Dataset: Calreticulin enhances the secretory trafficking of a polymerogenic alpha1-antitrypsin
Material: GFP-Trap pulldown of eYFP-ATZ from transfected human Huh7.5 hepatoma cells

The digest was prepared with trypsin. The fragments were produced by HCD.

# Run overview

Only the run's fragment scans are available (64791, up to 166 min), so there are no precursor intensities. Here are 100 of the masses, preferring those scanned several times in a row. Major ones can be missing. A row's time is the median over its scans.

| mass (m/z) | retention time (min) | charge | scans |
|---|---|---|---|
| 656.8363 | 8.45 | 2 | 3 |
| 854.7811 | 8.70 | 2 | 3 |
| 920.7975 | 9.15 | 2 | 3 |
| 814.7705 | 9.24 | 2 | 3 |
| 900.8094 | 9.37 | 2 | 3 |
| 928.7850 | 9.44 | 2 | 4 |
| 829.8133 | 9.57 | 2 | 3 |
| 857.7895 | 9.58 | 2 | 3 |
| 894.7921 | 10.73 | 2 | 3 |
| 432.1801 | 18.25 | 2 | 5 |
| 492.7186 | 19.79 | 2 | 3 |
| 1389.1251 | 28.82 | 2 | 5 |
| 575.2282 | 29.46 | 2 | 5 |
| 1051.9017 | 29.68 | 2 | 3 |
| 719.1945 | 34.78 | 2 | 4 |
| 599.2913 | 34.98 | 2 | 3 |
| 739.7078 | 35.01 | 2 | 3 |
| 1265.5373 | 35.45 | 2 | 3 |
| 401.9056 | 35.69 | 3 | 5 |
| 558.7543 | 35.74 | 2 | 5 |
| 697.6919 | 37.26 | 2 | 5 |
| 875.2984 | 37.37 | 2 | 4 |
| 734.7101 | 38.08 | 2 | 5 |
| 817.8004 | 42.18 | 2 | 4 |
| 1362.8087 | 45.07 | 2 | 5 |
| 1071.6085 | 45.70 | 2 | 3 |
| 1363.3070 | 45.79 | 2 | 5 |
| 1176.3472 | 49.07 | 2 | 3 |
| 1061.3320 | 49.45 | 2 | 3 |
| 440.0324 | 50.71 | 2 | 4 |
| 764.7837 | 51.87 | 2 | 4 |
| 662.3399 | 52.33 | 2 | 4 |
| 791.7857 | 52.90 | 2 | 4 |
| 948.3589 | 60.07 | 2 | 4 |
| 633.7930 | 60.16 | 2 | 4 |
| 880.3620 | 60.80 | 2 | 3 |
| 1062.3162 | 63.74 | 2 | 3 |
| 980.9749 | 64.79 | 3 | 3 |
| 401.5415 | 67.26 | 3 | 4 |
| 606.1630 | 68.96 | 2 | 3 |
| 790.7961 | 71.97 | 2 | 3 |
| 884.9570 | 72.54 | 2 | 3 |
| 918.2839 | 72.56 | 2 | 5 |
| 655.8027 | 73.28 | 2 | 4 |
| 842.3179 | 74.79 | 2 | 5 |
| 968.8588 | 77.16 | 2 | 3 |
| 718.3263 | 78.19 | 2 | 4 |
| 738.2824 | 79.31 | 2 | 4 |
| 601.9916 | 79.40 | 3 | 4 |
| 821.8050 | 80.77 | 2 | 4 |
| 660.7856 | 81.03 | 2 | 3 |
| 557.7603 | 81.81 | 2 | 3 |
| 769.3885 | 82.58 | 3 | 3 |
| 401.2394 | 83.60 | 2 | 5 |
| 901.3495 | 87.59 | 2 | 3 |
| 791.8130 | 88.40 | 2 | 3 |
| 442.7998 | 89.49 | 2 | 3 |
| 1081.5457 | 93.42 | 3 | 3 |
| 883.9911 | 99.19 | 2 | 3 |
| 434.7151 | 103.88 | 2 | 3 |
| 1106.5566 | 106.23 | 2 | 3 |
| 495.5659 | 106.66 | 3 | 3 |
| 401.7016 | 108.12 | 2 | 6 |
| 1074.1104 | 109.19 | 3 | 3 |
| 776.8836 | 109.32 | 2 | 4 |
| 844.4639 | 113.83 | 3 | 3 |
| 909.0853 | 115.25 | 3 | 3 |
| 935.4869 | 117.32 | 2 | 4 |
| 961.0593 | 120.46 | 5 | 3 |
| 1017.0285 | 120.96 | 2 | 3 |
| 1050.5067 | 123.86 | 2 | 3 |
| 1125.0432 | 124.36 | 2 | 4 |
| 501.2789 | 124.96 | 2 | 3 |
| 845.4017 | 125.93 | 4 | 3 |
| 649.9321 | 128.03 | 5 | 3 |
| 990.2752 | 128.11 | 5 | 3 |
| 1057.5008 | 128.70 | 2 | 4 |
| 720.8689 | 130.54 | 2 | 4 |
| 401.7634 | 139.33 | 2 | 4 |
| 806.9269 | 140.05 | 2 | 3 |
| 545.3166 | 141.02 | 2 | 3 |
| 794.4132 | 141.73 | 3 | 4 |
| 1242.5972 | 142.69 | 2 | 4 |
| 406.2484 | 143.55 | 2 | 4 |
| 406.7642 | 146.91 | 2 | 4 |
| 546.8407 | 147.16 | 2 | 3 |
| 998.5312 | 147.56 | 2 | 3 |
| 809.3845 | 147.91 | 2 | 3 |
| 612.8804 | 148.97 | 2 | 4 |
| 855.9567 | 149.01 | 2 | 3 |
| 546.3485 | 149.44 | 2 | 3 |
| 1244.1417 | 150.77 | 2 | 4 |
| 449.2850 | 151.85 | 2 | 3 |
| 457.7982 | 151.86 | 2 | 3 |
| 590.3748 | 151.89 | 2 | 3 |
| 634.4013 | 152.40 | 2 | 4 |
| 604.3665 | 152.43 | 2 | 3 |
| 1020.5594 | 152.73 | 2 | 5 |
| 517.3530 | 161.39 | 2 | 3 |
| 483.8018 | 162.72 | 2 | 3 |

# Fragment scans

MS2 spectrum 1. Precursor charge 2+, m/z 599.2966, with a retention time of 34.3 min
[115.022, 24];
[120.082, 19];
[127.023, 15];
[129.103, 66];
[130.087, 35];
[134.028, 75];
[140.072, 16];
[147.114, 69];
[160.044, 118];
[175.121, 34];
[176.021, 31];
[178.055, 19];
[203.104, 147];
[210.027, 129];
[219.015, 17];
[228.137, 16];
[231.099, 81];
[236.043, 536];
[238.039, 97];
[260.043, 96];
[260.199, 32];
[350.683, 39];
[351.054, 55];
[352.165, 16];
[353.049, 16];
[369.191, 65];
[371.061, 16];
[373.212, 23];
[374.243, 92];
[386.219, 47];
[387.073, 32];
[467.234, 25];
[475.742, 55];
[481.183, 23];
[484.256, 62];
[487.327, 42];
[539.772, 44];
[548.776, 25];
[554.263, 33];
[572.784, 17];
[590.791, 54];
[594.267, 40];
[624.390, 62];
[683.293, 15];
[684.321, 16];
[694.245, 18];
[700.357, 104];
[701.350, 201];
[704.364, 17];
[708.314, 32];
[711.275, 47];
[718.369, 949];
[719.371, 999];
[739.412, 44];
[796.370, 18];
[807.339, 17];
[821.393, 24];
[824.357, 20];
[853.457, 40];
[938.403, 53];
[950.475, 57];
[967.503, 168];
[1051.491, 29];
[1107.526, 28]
Potential peptides:
1. TENNDHINLK (prob. 0.99)
Peak assignments: y8 (967.503); a2 (203.104); y3 (374.243); b2 (231.099); y1 (147.114); y1-H2O (129.103); y5 (624.390); y8++ (484.256); y8-NH3 (950.475); y8-NH3++ (475.742); precursor-NH3++ (590.791); b8 (938.403); b6 (711.275); y9-H2O++ (539.772); y6 (739.412); y4 (487.327); y7 (853.457); y1-NH3 (130.087); y2 (260.199); b9 (1051.491); y9++ (548.776); internal NNDH (481.183); b7 (824.357); b6-NH3 (694.245); b7-NH3 (807.339)

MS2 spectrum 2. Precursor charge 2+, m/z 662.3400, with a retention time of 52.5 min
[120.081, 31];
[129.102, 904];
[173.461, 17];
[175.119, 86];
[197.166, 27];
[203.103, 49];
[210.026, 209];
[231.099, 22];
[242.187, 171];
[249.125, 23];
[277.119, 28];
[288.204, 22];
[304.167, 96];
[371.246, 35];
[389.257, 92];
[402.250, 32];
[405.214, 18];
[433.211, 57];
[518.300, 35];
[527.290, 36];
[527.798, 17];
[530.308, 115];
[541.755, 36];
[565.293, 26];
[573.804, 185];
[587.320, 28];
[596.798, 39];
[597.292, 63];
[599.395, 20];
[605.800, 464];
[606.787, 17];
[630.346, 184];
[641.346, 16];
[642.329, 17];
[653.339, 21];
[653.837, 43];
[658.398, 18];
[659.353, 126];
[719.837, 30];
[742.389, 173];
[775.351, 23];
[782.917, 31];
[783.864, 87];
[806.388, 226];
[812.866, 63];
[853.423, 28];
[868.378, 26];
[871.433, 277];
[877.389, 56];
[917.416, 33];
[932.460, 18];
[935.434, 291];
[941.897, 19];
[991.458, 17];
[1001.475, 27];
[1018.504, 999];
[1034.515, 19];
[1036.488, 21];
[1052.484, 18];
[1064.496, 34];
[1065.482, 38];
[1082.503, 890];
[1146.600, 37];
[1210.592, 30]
Potential peptides:
1. IKFEM(ox)EQNLR (prob. 0.99)
Peak assignments: y8-CH4SO (1018.504); y8 (1082.503); y9++ (605.800); y7 (935.434); y7-CH4SO (871.433); y6 (806.388); y9-CH4SO++ (573.804); precursor-CH4SO++ (630.346); y6-CH4SO (742.389); b2 (242.187); y5 (659.353); y4 (530.308); b3 (389.257); y1 (175.119); y9-NH3++ (597.292); precursor-NH3++ (653.837); y9-H2O++ (596.798); y8-NH3 (1065.482); y9-CH4SO (1146.600); y8++ (541.755); b3-H2O (371.246); b4 (518.300); y8-H2O (1064.496); y7-H2O (917.416); y3 (402.250); F immonium (120.081); y9 (1210.592); internal FE (277.119); internal FE-CO (249.125); y2 (288.204); precursor-H2O++ (653.339); b8 (1036.488); internal KFE (405.214); y5-NH3 (642.329); y5-H2O (641.346)

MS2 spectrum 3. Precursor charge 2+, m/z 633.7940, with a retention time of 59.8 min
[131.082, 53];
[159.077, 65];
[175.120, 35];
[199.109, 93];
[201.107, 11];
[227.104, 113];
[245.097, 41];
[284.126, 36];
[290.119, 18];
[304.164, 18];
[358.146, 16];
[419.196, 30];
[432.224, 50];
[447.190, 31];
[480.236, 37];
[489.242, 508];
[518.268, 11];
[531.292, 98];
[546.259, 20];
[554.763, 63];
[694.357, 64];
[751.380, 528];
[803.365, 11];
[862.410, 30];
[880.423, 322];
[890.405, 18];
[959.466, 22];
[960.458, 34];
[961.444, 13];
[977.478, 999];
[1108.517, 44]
Potential peptides:
1. SAMPEGYVQER (prob. 0.99)
Peak assignments: y8 (977.478); y6 (751.380); y8++ (489.242); y7 (880.423); internal PE (227.104); y4 (531.292); internal PE-CO (199.109); b2 (159.077); y5 (694.357); y9++ (554.763); a2 (131.082); y3 (432.224); y9 (1108.517); y8-H2O++ (480.236); internal PEG (284.126); y1 (175.120); y8-NH3 (960.458); internal PEGY (447.190); y7-H2O (862.410); y8-H2O (959.466); internal PEGYV (546.259); y2 (304.164); b3 (290.119); internal MPE (358.146)

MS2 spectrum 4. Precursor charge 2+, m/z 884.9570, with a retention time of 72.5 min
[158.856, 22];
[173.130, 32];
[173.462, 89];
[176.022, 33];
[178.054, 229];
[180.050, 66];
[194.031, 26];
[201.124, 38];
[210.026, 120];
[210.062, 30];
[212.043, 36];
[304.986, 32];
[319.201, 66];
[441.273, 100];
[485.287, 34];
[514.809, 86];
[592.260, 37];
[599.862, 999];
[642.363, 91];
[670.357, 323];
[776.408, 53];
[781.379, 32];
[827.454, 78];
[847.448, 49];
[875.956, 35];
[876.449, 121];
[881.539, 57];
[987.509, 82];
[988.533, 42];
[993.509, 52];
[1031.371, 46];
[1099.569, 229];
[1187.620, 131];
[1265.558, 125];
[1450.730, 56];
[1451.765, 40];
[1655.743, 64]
Potential peptides:
1. DREVGIPPEQSLETAK (prob. 0.90)
Peak assignments: b6 (670.357); y10 (1099.569); precursor-NH3++ (876.449); a6 (642.363); y15++ (827.454); y3 (319.201); b13 (1450.730); b9 (993.509); y2-NH3 (201.124); precursor-H2O++ (875.956)

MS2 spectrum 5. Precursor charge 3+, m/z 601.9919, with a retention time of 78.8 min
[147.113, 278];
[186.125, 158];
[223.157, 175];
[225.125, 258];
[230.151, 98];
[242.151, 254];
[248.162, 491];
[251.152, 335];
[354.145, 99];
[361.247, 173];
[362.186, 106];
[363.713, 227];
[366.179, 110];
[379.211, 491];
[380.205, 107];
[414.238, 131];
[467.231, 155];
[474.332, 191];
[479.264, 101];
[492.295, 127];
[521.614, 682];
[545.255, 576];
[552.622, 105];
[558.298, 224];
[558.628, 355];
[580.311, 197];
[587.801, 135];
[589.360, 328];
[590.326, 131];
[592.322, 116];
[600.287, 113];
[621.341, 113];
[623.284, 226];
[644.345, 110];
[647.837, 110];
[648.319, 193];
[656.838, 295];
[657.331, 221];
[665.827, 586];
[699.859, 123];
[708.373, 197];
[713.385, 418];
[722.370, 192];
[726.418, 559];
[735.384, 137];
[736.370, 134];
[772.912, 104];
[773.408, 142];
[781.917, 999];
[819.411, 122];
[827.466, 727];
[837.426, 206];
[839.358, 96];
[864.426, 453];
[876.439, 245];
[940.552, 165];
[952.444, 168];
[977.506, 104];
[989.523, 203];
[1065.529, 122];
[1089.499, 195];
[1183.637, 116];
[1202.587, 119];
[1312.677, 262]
Potential peptides:
1. LQHLENELTHDIITK (prob. 0.99)
Peak assignments: y13++ (781.917); y7 (827.466); y13+++ (521.614); b11++ (665.827); y6 (726.418); b3 (379.211); y2 (248.162); b7 (864.426); y12++ (713.385); internal HL (251.152); y5 (589.360); y11++ (656.838); y1 (147.113); y11 (1312.677); b2-NH3 (225.125); b2 (242.151); y6++ (363.713); y14-NH3++ (837.426); b12++ (722.370); y4 (474.332); internal HL-CO (223.157); y3 (361.247); y8 (940.552); internal LTHD (467.231); y13-NH3++ (773.408); b6 (735.384); y7++ (414.238); b4 (492.295); y10 (1183.637); y10++ (592.322); b5 (621.341); internal HDI (366.179); y11-H2O++ (647.837); b3-NH3 (362.186); y13-H2O++ (772.912); b8 (977.506); internal HDII (479.264); internal THD (354.145); y2-H2O (230.151)

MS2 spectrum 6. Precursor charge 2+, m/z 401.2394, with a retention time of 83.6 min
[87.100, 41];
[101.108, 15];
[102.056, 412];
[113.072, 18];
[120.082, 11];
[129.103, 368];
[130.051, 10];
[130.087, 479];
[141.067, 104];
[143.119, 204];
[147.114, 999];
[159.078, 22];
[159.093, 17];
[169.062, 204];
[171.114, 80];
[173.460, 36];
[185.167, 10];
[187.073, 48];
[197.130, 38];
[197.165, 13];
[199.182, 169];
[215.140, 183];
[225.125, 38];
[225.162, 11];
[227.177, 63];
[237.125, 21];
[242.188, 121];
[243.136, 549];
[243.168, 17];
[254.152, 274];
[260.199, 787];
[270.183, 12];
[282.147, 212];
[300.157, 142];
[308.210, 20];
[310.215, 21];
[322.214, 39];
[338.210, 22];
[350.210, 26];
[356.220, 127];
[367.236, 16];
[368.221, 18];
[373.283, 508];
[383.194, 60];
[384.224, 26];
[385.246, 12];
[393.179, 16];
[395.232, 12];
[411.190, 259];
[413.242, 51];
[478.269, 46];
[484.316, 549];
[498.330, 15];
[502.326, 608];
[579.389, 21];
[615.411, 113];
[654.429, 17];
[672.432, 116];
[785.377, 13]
Potential peptides:
1. EGLELLK (prob. 0.98)
Peak assignments: y1 (147.114); y2 (260.199); y4 (502.326); internal LE (243.136); y4-H2O (484.316); y3 (373.283); y1-NH3 (130.087); a1 (102.056); y1-H2O (129.103); b4-H2O (411.190); b3-H2O (282.147); internal GL-CO (143.119); b2-H2O (169.062); internal LE-CO (215.140); internal LL-CO (199.182); b3 (300.157); internal LEL (356.220); y2-H2O (242.188); y6 (672.432); y5 (615.411); internal GL (171.114); internal LL (227.177); internal GLEL (413.242); b2 (187.073); internal LE-H2O (225.125); a2 (159.078); internal LEL-H2O (338.210); y5++ (308.210); y6-H2O (654.429); K immonium (101.108)

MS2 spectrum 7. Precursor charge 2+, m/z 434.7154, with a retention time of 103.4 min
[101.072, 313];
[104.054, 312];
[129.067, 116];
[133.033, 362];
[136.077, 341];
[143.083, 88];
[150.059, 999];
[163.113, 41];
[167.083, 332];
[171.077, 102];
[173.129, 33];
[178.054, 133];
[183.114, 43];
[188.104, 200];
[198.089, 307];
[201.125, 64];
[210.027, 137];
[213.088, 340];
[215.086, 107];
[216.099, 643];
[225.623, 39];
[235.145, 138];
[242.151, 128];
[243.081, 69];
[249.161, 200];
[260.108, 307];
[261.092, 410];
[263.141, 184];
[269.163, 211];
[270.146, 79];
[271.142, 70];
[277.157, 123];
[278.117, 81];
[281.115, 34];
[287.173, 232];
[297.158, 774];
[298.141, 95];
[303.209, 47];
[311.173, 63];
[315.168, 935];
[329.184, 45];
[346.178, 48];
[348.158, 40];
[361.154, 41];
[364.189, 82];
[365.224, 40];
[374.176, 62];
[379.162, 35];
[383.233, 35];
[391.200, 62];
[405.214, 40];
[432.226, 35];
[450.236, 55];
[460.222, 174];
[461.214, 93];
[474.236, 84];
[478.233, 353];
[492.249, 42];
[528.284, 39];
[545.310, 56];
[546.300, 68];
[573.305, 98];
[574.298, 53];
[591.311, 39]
Potential peptides:
1. NTVYLQM (prob. 0.98)
Peak assignments: y1 (150.059); b3 (315.168); b3-H2O (297.158); b2 (216.099); y2-NH3 (261.092); b4 (478.233); Y immonium (136.077); Q immonium (101.072); M immonium (104.054); y2-H2O (260.108); b2-H2O (198.089); a3 (287.173); internal YL-CO (249.161); a2 (188.104); internal VY (263.141); b4-H2O (460.222); internal VY-CO (235.145); internal LQ (242.151); internal YL (277.157); b5-H2O (573.305); b3-NH3 (298.141); internal TVY (364.189); y2 (278.117); internal TV (201.125); y3-NH3 (374.176); y3 (391.200); a4 (450.236); internal TVY-H2O (346.178); internal TV-H2O (183.114); internal YLQ (405.214); b5 (591.311); internal TV-CO (173.129)

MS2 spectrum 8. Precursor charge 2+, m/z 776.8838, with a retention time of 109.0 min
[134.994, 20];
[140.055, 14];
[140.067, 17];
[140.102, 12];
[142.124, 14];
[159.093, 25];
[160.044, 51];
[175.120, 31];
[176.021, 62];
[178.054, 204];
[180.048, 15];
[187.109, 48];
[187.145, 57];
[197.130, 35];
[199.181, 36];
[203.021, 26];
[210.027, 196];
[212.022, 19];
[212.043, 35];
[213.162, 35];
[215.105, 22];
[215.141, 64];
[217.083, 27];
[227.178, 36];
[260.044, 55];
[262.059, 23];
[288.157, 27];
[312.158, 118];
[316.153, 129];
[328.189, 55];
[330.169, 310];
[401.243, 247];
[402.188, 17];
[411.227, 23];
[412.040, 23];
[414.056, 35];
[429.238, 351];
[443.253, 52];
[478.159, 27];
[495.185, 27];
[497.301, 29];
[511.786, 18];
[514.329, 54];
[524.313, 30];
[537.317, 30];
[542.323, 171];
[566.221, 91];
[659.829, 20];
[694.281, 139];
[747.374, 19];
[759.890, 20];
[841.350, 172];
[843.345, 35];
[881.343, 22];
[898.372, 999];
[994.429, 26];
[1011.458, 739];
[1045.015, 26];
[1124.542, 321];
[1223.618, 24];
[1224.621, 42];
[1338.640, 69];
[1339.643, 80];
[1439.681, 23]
Potential peptides:
1. ITDVIIGFQAC(cam)C(cam)R (prob. 0.99)
Peak assignments: y7 (898.372); y8 (1011.458); b4 (429.238); y9 (1124.542); b3 (330.169); a4 (401.243); y6 (841.350); b5 (542.323); y5 (694.281); internal TDV (316.153); b3-H2O (312.158); y4 (566.221); y11 isotope (1339.643); y11 (1338.640); b2 (215.141); a2 (187.145); internal DVI (328.189); a5 (514.329); internal DV-CO (187.109); internal II (227.178); internal II-CO (199.181); b2-H2O (197.130); internal VI (213.162); y1 (175.120); b5-H2O (524.313); internal TD (217.083); y3 (495.185); y3-NH3 (478.159); y8-NH3 (994.429); y10 (1223.618); y12 (1439.681); b4-H2O (411.227); y7-NH3 (881.343); internal DV (215.105)

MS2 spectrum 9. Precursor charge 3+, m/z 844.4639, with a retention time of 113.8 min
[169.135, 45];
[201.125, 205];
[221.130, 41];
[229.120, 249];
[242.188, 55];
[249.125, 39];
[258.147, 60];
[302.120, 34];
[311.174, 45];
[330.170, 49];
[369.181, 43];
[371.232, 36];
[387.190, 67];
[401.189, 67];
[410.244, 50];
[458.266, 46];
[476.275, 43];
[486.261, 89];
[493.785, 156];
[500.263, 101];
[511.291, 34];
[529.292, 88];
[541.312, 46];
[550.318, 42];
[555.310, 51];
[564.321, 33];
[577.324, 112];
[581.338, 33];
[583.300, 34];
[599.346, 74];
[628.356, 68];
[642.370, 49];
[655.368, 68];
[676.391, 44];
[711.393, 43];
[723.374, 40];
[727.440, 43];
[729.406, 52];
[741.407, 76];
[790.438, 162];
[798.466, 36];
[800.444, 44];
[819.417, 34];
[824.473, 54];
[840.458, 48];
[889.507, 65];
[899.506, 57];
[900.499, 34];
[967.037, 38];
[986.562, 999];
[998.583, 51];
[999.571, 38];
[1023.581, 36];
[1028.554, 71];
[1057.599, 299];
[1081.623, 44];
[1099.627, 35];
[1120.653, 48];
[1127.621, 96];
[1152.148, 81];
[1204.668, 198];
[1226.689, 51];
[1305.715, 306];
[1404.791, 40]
Potential peptides:
1. VETGVLKPGM(ox)VVTFAPVNVTTEVK (prob. 0.98)
Peak assignments: y9 (986.562); y12 (1305.715); y10 (1057.599); b2 (229.120); a2 (201.125); y11 (1204.668); y7 (790.438); y9++ (493.785); y5 (577.324); b11 (1127.621); b5 (486.261); y22++ (1152.148); b6 (599.346); b10 (1028.554); b13-H2O++ (655.368); internal PGM(ox)V (401.189); b4 (387.190); y8 (889.507); internal TGV (258.147); internal LK (242.188); b12 (1226.689); b11-H2O++ (555.310); internal PVNV (410.244); b3 (330.170); y4-H2O (458.266); internal PVN (311.174); y6 (676.391); b7 (727.440); y4 (476.275); b4-H2O (369.181); internal TF-CO (221.130); y13 (1404.791); internal TF (249.125); y18++ (967.037); y19++ (1023.581); internal TGVL (371.232); a11 (1099.627); internal PGM(ox) (302.120); internal PVNVT (511.291); b11++ (564.321); b6-H2O (581.338)

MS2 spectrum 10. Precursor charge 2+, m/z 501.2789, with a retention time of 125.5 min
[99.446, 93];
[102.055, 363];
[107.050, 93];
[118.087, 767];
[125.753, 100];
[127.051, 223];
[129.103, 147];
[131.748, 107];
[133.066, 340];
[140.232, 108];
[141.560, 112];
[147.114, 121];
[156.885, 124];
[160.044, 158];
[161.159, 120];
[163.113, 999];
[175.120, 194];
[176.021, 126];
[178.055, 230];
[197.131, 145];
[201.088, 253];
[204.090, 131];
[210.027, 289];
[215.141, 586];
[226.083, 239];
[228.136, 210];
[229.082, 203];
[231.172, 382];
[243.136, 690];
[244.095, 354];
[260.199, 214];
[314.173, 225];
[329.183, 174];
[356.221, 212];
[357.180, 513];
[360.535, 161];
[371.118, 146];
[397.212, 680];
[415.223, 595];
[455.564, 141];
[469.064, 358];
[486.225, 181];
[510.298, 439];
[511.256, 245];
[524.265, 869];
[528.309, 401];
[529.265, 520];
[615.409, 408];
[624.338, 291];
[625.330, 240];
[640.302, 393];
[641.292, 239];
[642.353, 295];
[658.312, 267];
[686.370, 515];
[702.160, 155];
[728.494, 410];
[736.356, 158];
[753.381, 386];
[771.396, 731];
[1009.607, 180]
Potential peptides:
1. LEATINELV (prob. 0.99)
Peak assignments: y1 (118.087); b7 (771.396); b2 (243.136); b4-H2O (397.212); b4 (415.223); a2 (215.141); internal INE (357.180); b5-H2O (510.298); b5 (528.309); b7-H2O (753.381); y2 (231.172); E immonium (102.055); b6 (642.353); b6-H2O (624.338); b6-NH3 (625.330); b3 (314.173); internal TIN (329.183)

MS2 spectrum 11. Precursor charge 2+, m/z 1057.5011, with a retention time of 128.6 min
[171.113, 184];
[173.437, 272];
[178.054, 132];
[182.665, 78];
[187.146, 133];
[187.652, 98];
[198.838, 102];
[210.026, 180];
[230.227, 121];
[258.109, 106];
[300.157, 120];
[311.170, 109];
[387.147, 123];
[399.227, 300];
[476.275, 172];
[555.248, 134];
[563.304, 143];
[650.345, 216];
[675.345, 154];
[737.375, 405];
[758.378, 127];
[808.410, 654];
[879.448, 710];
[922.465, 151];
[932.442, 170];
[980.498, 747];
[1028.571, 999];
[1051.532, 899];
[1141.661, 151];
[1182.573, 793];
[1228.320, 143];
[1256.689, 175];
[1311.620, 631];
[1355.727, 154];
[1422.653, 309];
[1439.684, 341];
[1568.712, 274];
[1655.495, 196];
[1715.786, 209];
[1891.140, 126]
Potential peptides:
1. VALDFEQEMATAASSSSLEK (prob. 0.99)
Peak assignments: y11 (1051.532); y12 (1182.573); y10 (980.498); y9 (879.448); y8 (808.410); y13 (1311.620); y7 (737.375); y14 (1439.684); y14-NH3 (1422.653); b4 (399.227); y15 (1568.712); y6 (650.345); y16 (1715.786); b2 (171.113); y4 (476.275); b8 (932.442); b6 (675.345); y5 (563.304); internal ALD (300.157); internal EQ (258.109)

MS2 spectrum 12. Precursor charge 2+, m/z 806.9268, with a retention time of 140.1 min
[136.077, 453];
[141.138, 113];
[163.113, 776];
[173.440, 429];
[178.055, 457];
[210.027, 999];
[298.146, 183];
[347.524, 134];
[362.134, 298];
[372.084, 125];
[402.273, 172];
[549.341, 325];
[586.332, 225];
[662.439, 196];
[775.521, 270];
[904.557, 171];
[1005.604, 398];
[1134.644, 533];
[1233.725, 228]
Potential peptides:
1. ESYVETELIFALAK (prob. 0.99)
Peak assignments: y10 (1134.644); Y immonium (136.077); y9 (1005.604); y5 (549.341); b3-H2O (362.134); y7 (775.521); y11 (1233.725); y4 (402.273); y8 (904.557)

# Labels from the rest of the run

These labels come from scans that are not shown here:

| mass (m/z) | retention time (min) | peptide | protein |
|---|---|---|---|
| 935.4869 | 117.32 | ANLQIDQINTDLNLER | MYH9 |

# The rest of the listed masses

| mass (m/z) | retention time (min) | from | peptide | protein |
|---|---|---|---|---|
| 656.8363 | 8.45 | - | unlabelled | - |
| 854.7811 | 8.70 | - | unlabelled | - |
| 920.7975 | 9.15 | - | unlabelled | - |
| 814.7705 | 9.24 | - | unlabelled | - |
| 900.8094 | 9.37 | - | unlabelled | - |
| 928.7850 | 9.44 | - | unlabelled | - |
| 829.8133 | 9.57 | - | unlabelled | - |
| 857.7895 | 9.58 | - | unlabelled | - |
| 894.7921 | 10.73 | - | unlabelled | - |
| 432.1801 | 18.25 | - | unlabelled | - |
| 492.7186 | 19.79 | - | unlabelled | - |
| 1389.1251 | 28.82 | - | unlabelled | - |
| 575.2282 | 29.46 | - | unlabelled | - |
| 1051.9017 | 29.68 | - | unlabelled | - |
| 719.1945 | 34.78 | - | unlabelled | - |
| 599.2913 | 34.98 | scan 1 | TENNDHINLK | SUMO2 |
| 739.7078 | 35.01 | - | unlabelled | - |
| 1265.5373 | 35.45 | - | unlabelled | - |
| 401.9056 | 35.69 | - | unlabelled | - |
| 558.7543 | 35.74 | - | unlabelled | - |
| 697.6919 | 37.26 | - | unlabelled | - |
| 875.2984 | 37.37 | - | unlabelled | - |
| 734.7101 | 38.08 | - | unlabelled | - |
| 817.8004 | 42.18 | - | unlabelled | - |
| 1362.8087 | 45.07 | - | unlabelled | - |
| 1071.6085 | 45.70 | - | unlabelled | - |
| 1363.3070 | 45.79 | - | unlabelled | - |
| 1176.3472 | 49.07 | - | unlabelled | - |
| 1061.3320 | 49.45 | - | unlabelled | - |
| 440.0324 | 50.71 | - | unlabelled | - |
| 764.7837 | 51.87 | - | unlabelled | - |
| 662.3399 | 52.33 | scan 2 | IKFEM(ox)EQNLR | KRT9 (or a close relative), a contaminant |
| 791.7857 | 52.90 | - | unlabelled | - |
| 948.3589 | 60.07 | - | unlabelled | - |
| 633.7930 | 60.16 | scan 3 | SAMPEGYVQER | GFP |
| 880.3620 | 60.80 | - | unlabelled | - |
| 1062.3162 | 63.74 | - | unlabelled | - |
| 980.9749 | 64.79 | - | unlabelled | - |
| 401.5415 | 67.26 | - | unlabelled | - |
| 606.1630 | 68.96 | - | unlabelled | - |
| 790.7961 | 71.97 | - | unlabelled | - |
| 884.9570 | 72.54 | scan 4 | DREVGIPPEQSLETAK | ACTR3 |
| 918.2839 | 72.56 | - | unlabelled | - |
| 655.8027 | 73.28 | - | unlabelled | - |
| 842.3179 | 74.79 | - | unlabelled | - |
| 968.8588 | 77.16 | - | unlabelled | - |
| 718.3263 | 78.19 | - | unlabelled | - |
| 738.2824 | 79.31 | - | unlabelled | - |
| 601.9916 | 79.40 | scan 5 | LQHLENELTHDIITK | SERPINA1 |
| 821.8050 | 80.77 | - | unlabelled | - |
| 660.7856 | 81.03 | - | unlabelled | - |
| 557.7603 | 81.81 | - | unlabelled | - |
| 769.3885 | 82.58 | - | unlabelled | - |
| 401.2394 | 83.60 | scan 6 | EGLELLK | ENO1 (or a close relative) |
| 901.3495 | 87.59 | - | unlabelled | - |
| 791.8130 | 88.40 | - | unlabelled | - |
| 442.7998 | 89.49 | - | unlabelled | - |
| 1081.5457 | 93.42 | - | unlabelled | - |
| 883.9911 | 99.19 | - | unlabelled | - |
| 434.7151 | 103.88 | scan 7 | NTVYLQM | Immunoglobulin alpha-2 heavy chain (P0DOX2) |
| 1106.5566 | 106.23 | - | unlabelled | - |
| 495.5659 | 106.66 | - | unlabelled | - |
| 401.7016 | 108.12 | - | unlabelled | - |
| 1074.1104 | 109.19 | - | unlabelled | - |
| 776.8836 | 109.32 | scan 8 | ITDVIIGFQAC(cam)C(cam)R | MYH9 |
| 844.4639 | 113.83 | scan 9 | VETGVLKPGM(ox)VVTFAPVNVTTEVK | EEF1A1 (or a close relative) |
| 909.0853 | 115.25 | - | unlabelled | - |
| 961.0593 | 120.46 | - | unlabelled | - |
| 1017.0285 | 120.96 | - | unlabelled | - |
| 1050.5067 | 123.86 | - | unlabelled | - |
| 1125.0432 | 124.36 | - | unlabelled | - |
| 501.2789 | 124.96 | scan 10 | LEATINELV | TXN |
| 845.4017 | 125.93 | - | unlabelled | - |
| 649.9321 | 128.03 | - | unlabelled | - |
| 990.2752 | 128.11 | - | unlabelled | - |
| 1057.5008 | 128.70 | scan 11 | VALDFEQEMATAASSSSLEK | ACTG1 (or a close relative) |
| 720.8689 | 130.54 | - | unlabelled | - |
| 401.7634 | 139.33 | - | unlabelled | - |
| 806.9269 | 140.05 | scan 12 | ESYVETELIFALAK | CLTC |
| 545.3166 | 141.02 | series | likely an ethoxylated polymer, one of a series 44.026 Da apart in neutral mass | - |
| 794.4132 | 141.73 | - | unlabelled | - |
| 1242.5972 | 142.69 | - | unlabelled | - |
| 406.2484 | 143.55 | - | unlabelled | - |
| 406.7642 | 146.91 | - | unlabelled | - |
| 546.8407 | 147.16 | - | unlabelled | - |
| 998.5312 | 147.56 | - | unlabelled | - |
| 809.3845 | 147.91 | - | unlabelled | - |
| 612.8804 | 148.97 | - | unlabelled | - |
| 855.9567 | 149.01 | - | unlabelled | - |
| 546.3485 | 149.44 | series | likely an ethoxylated polymer, one of a series 44.026 Da apart in neutral mass | - |
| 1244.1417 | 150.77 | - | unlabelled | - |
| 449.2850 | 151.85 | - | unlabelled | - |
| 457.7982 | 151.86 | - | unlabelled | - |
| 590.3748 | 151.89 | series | likely an ethoxylated polymer, one of a series 44.026 Da apart in neutral mass | - |
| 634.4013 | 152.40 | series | likely an ethoxylated polymer, one of a series 44.026 Da apart in neutral mass | - |
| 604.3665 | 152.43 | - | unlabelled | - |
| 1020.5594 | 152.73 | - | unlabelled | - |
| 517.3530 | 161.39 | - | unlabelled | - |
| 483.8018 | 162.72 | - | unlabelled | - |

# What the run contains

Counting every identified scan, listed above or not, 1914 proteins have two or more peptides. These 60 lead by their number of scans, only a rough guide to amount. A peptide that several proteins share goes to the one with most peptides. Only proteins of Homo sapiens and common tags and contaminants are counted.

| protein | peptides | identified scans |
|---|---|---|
| Myosin-9 (MYH9, P35579) | 236 | 535 |
| Alpha-1-antitrypsin (SERPINA1, P01009) | 72 | 276 |
| Keratin, type II cytoskeletal 1 (KRT1, P04264), a common contaminant | 66 | 234 |
| Actin, cytoplasmic 2 (ACTG1, P63261) | 60 | 186 |
| Myosin-10 (MYH10, P35580) | 130 | 167 |
| Fatty acid synthase (FASN, P49327) | 119 | 167 |
| Keratin, type I cytoskeletal 10 (KRT10, P13645), a common contaminant | 51 | 160 |
| Clathrin heavy chain 1 (CLTC, Q00610) | 103 | 150 |
| Elongation factor 1-alpha 1 (EEF1A1, P68104) (or a close relative) | 31 | 146 |
| Endoplasmic reticulum chaperone BiP (HSPA5, P11021) | 58 | 129 |
| 60 kDa heat shock protein, mitochondrial (HSPD1, P10809) | 46 | 114 |
| Spectrin alpha chain, non-erythrocytic 1 (SPTAN1, Q13813) | 104 | 112 |
| Keratin, type I cytoskeletal 9 (KRT9, P35527), a common contaminant | 46 | 106 |
| Trypsin (P00761, Sus scrofa), a common contaminant | 31 | 104 |
| Keratin, type II cytoskeletal 2 epidermal (KRT2, P35908), a common contaminant | 51 | 103 |
| Spectrin beta chain, non-erythrocytic 1 (SPTBN1, Q01082) | 99 | 100 |
| Green fluorescent protein (GFP, P42212, Aequorea victoria) | 21 | 98 |
| Unconventional myosin-VI (MYO6, Q9UM54) | 75 | 94 |
| Tubulin beta chain (TUBB, P07437) | 36 | 92 |
| Cytoplasmic dynein 1 heavy chain 1 (DYNC1H1, Q14204) | 85 | 87 |
| Endoplasmin (HSP90B1, P14625) | 51 | 85 |
| Elongation factor 2 (EEF2, P13639) | 51 | 77 |
| Tubulin alpha-1B chain (TUBA1B, P68363) (or a close relative) | 32 | 75 |
| DNA-dependent protein kinase catalytic subunit (PRKDC, P78527) | 68 | 69 |
| Heat shock cognate 71 kDa protein (HSPA8, P11142) | 43 | 69 |
| Heat shock protein HSP 90-beta (HSP90AB1, P08238) | 43 | 66 |
| Pyruvate kinase PKM (PKM, P14618) | 40 | 64 |
| Unconventional myosin-XVIIIa (MYO18A, Q92614) | 57 | 62 |
| Unconventional myosin-Ib (MYO1B, O43795) | 53 | 61 |
| Villin-1 (VIL1, P09327) | 47 | 58 |
| Talin-1 (TLN1, Q9Y490) | 55 | 56 |
| LIM domain and actin-binding protein 1 (LIMA1, Q9UHB6) | 50 | 55 |
| Ribosome-binding protein 1 (RRBP1, Q9P2E9) | 49 | 55 |
| Glyceraldehyde-3-phosphate dehydrogenase (GAPDH, P04406) | 28 | 55 |
| Myosin regulatory light chain 12B (MYL12B, O14950) | 18 | 54 |
| Neuroblast differentiation-associated protein AHNAK (AHNAK, Q09666) | 53 | 53 |
| Filamin-B (FLNB, O75369) | 49 | 52 |
| Pyruvate carboxylase, mitochondrial (PC, P11498) | 48 | 52 |
| Transitional endoplasmic reticulum ATPase (VCP, P55072) | 46 | 52 |
| Bifunctional glutamate/proline--tRNA ligase (EPRS1, P07814) | 50 | 51 |
| Myosin light polypeptide 6 (MYL6, P60660) | 19 | 50 |
| Peroxiredoxin-1 (PRDX1, Q06830) | 23 | 49 |
| Unconventional myosin-Id (MYO1D, O94832) | 45 | 48 |
| Filamin-A (FLNA, P21333) | 45 | 47 |
| Albumin (ALB, P02769, Bos taurus), a common contaminant | 35 | 47 |
| LIM domain only protein 7 (LMO7, Q8WWI1) | 45 | 46 |
| Glutamate dehydrogenase 1, mitochondrial (GLUD1, P00367) | 32 | 46 |
| X-ray repair cross-complementing protein 6 (XRCC6, P12956) | 37 | 44 |
| Alpha-enolase (ENO1, P06733) | 27 | 44 |
| ATP-citrate synthase (ACLY, P53396) | 38 | 42 |
| Hydroxymethylglutaryl-CoA synthase, cytoplasmic (HMGCS1, Q01581) | 28 | 41 |
| Isocitrate dehydrogenase [NADP] cytoplasmic (IDH1, O75874) | 24 | 41 |
| Drebrin (DBN1, Q16643) | 32 | 40 |
| Stress-70 protein, mitochondrial (HSPA9, P38646) | 32 | 39 |
| Aldehyde dehydrogenase 1A1 (ALDH1A1, P00352) | 29 | 39 |
| ADP/ATP translocase 2 (SLC25A5, P05141) | 23 | 39 |
| Neutral alpha-glucosidase AB (GANAB, Q14697) | 33 | 38 |
| Protein disulfide-isomerase (P4HB, P07237) | 30 | 38 |
| Cofilin-1 (CFL1, P23528) | 21 | 38 |
| Tight junction protein 2 (TJP2, Q9UDY2) | 36 | 37 |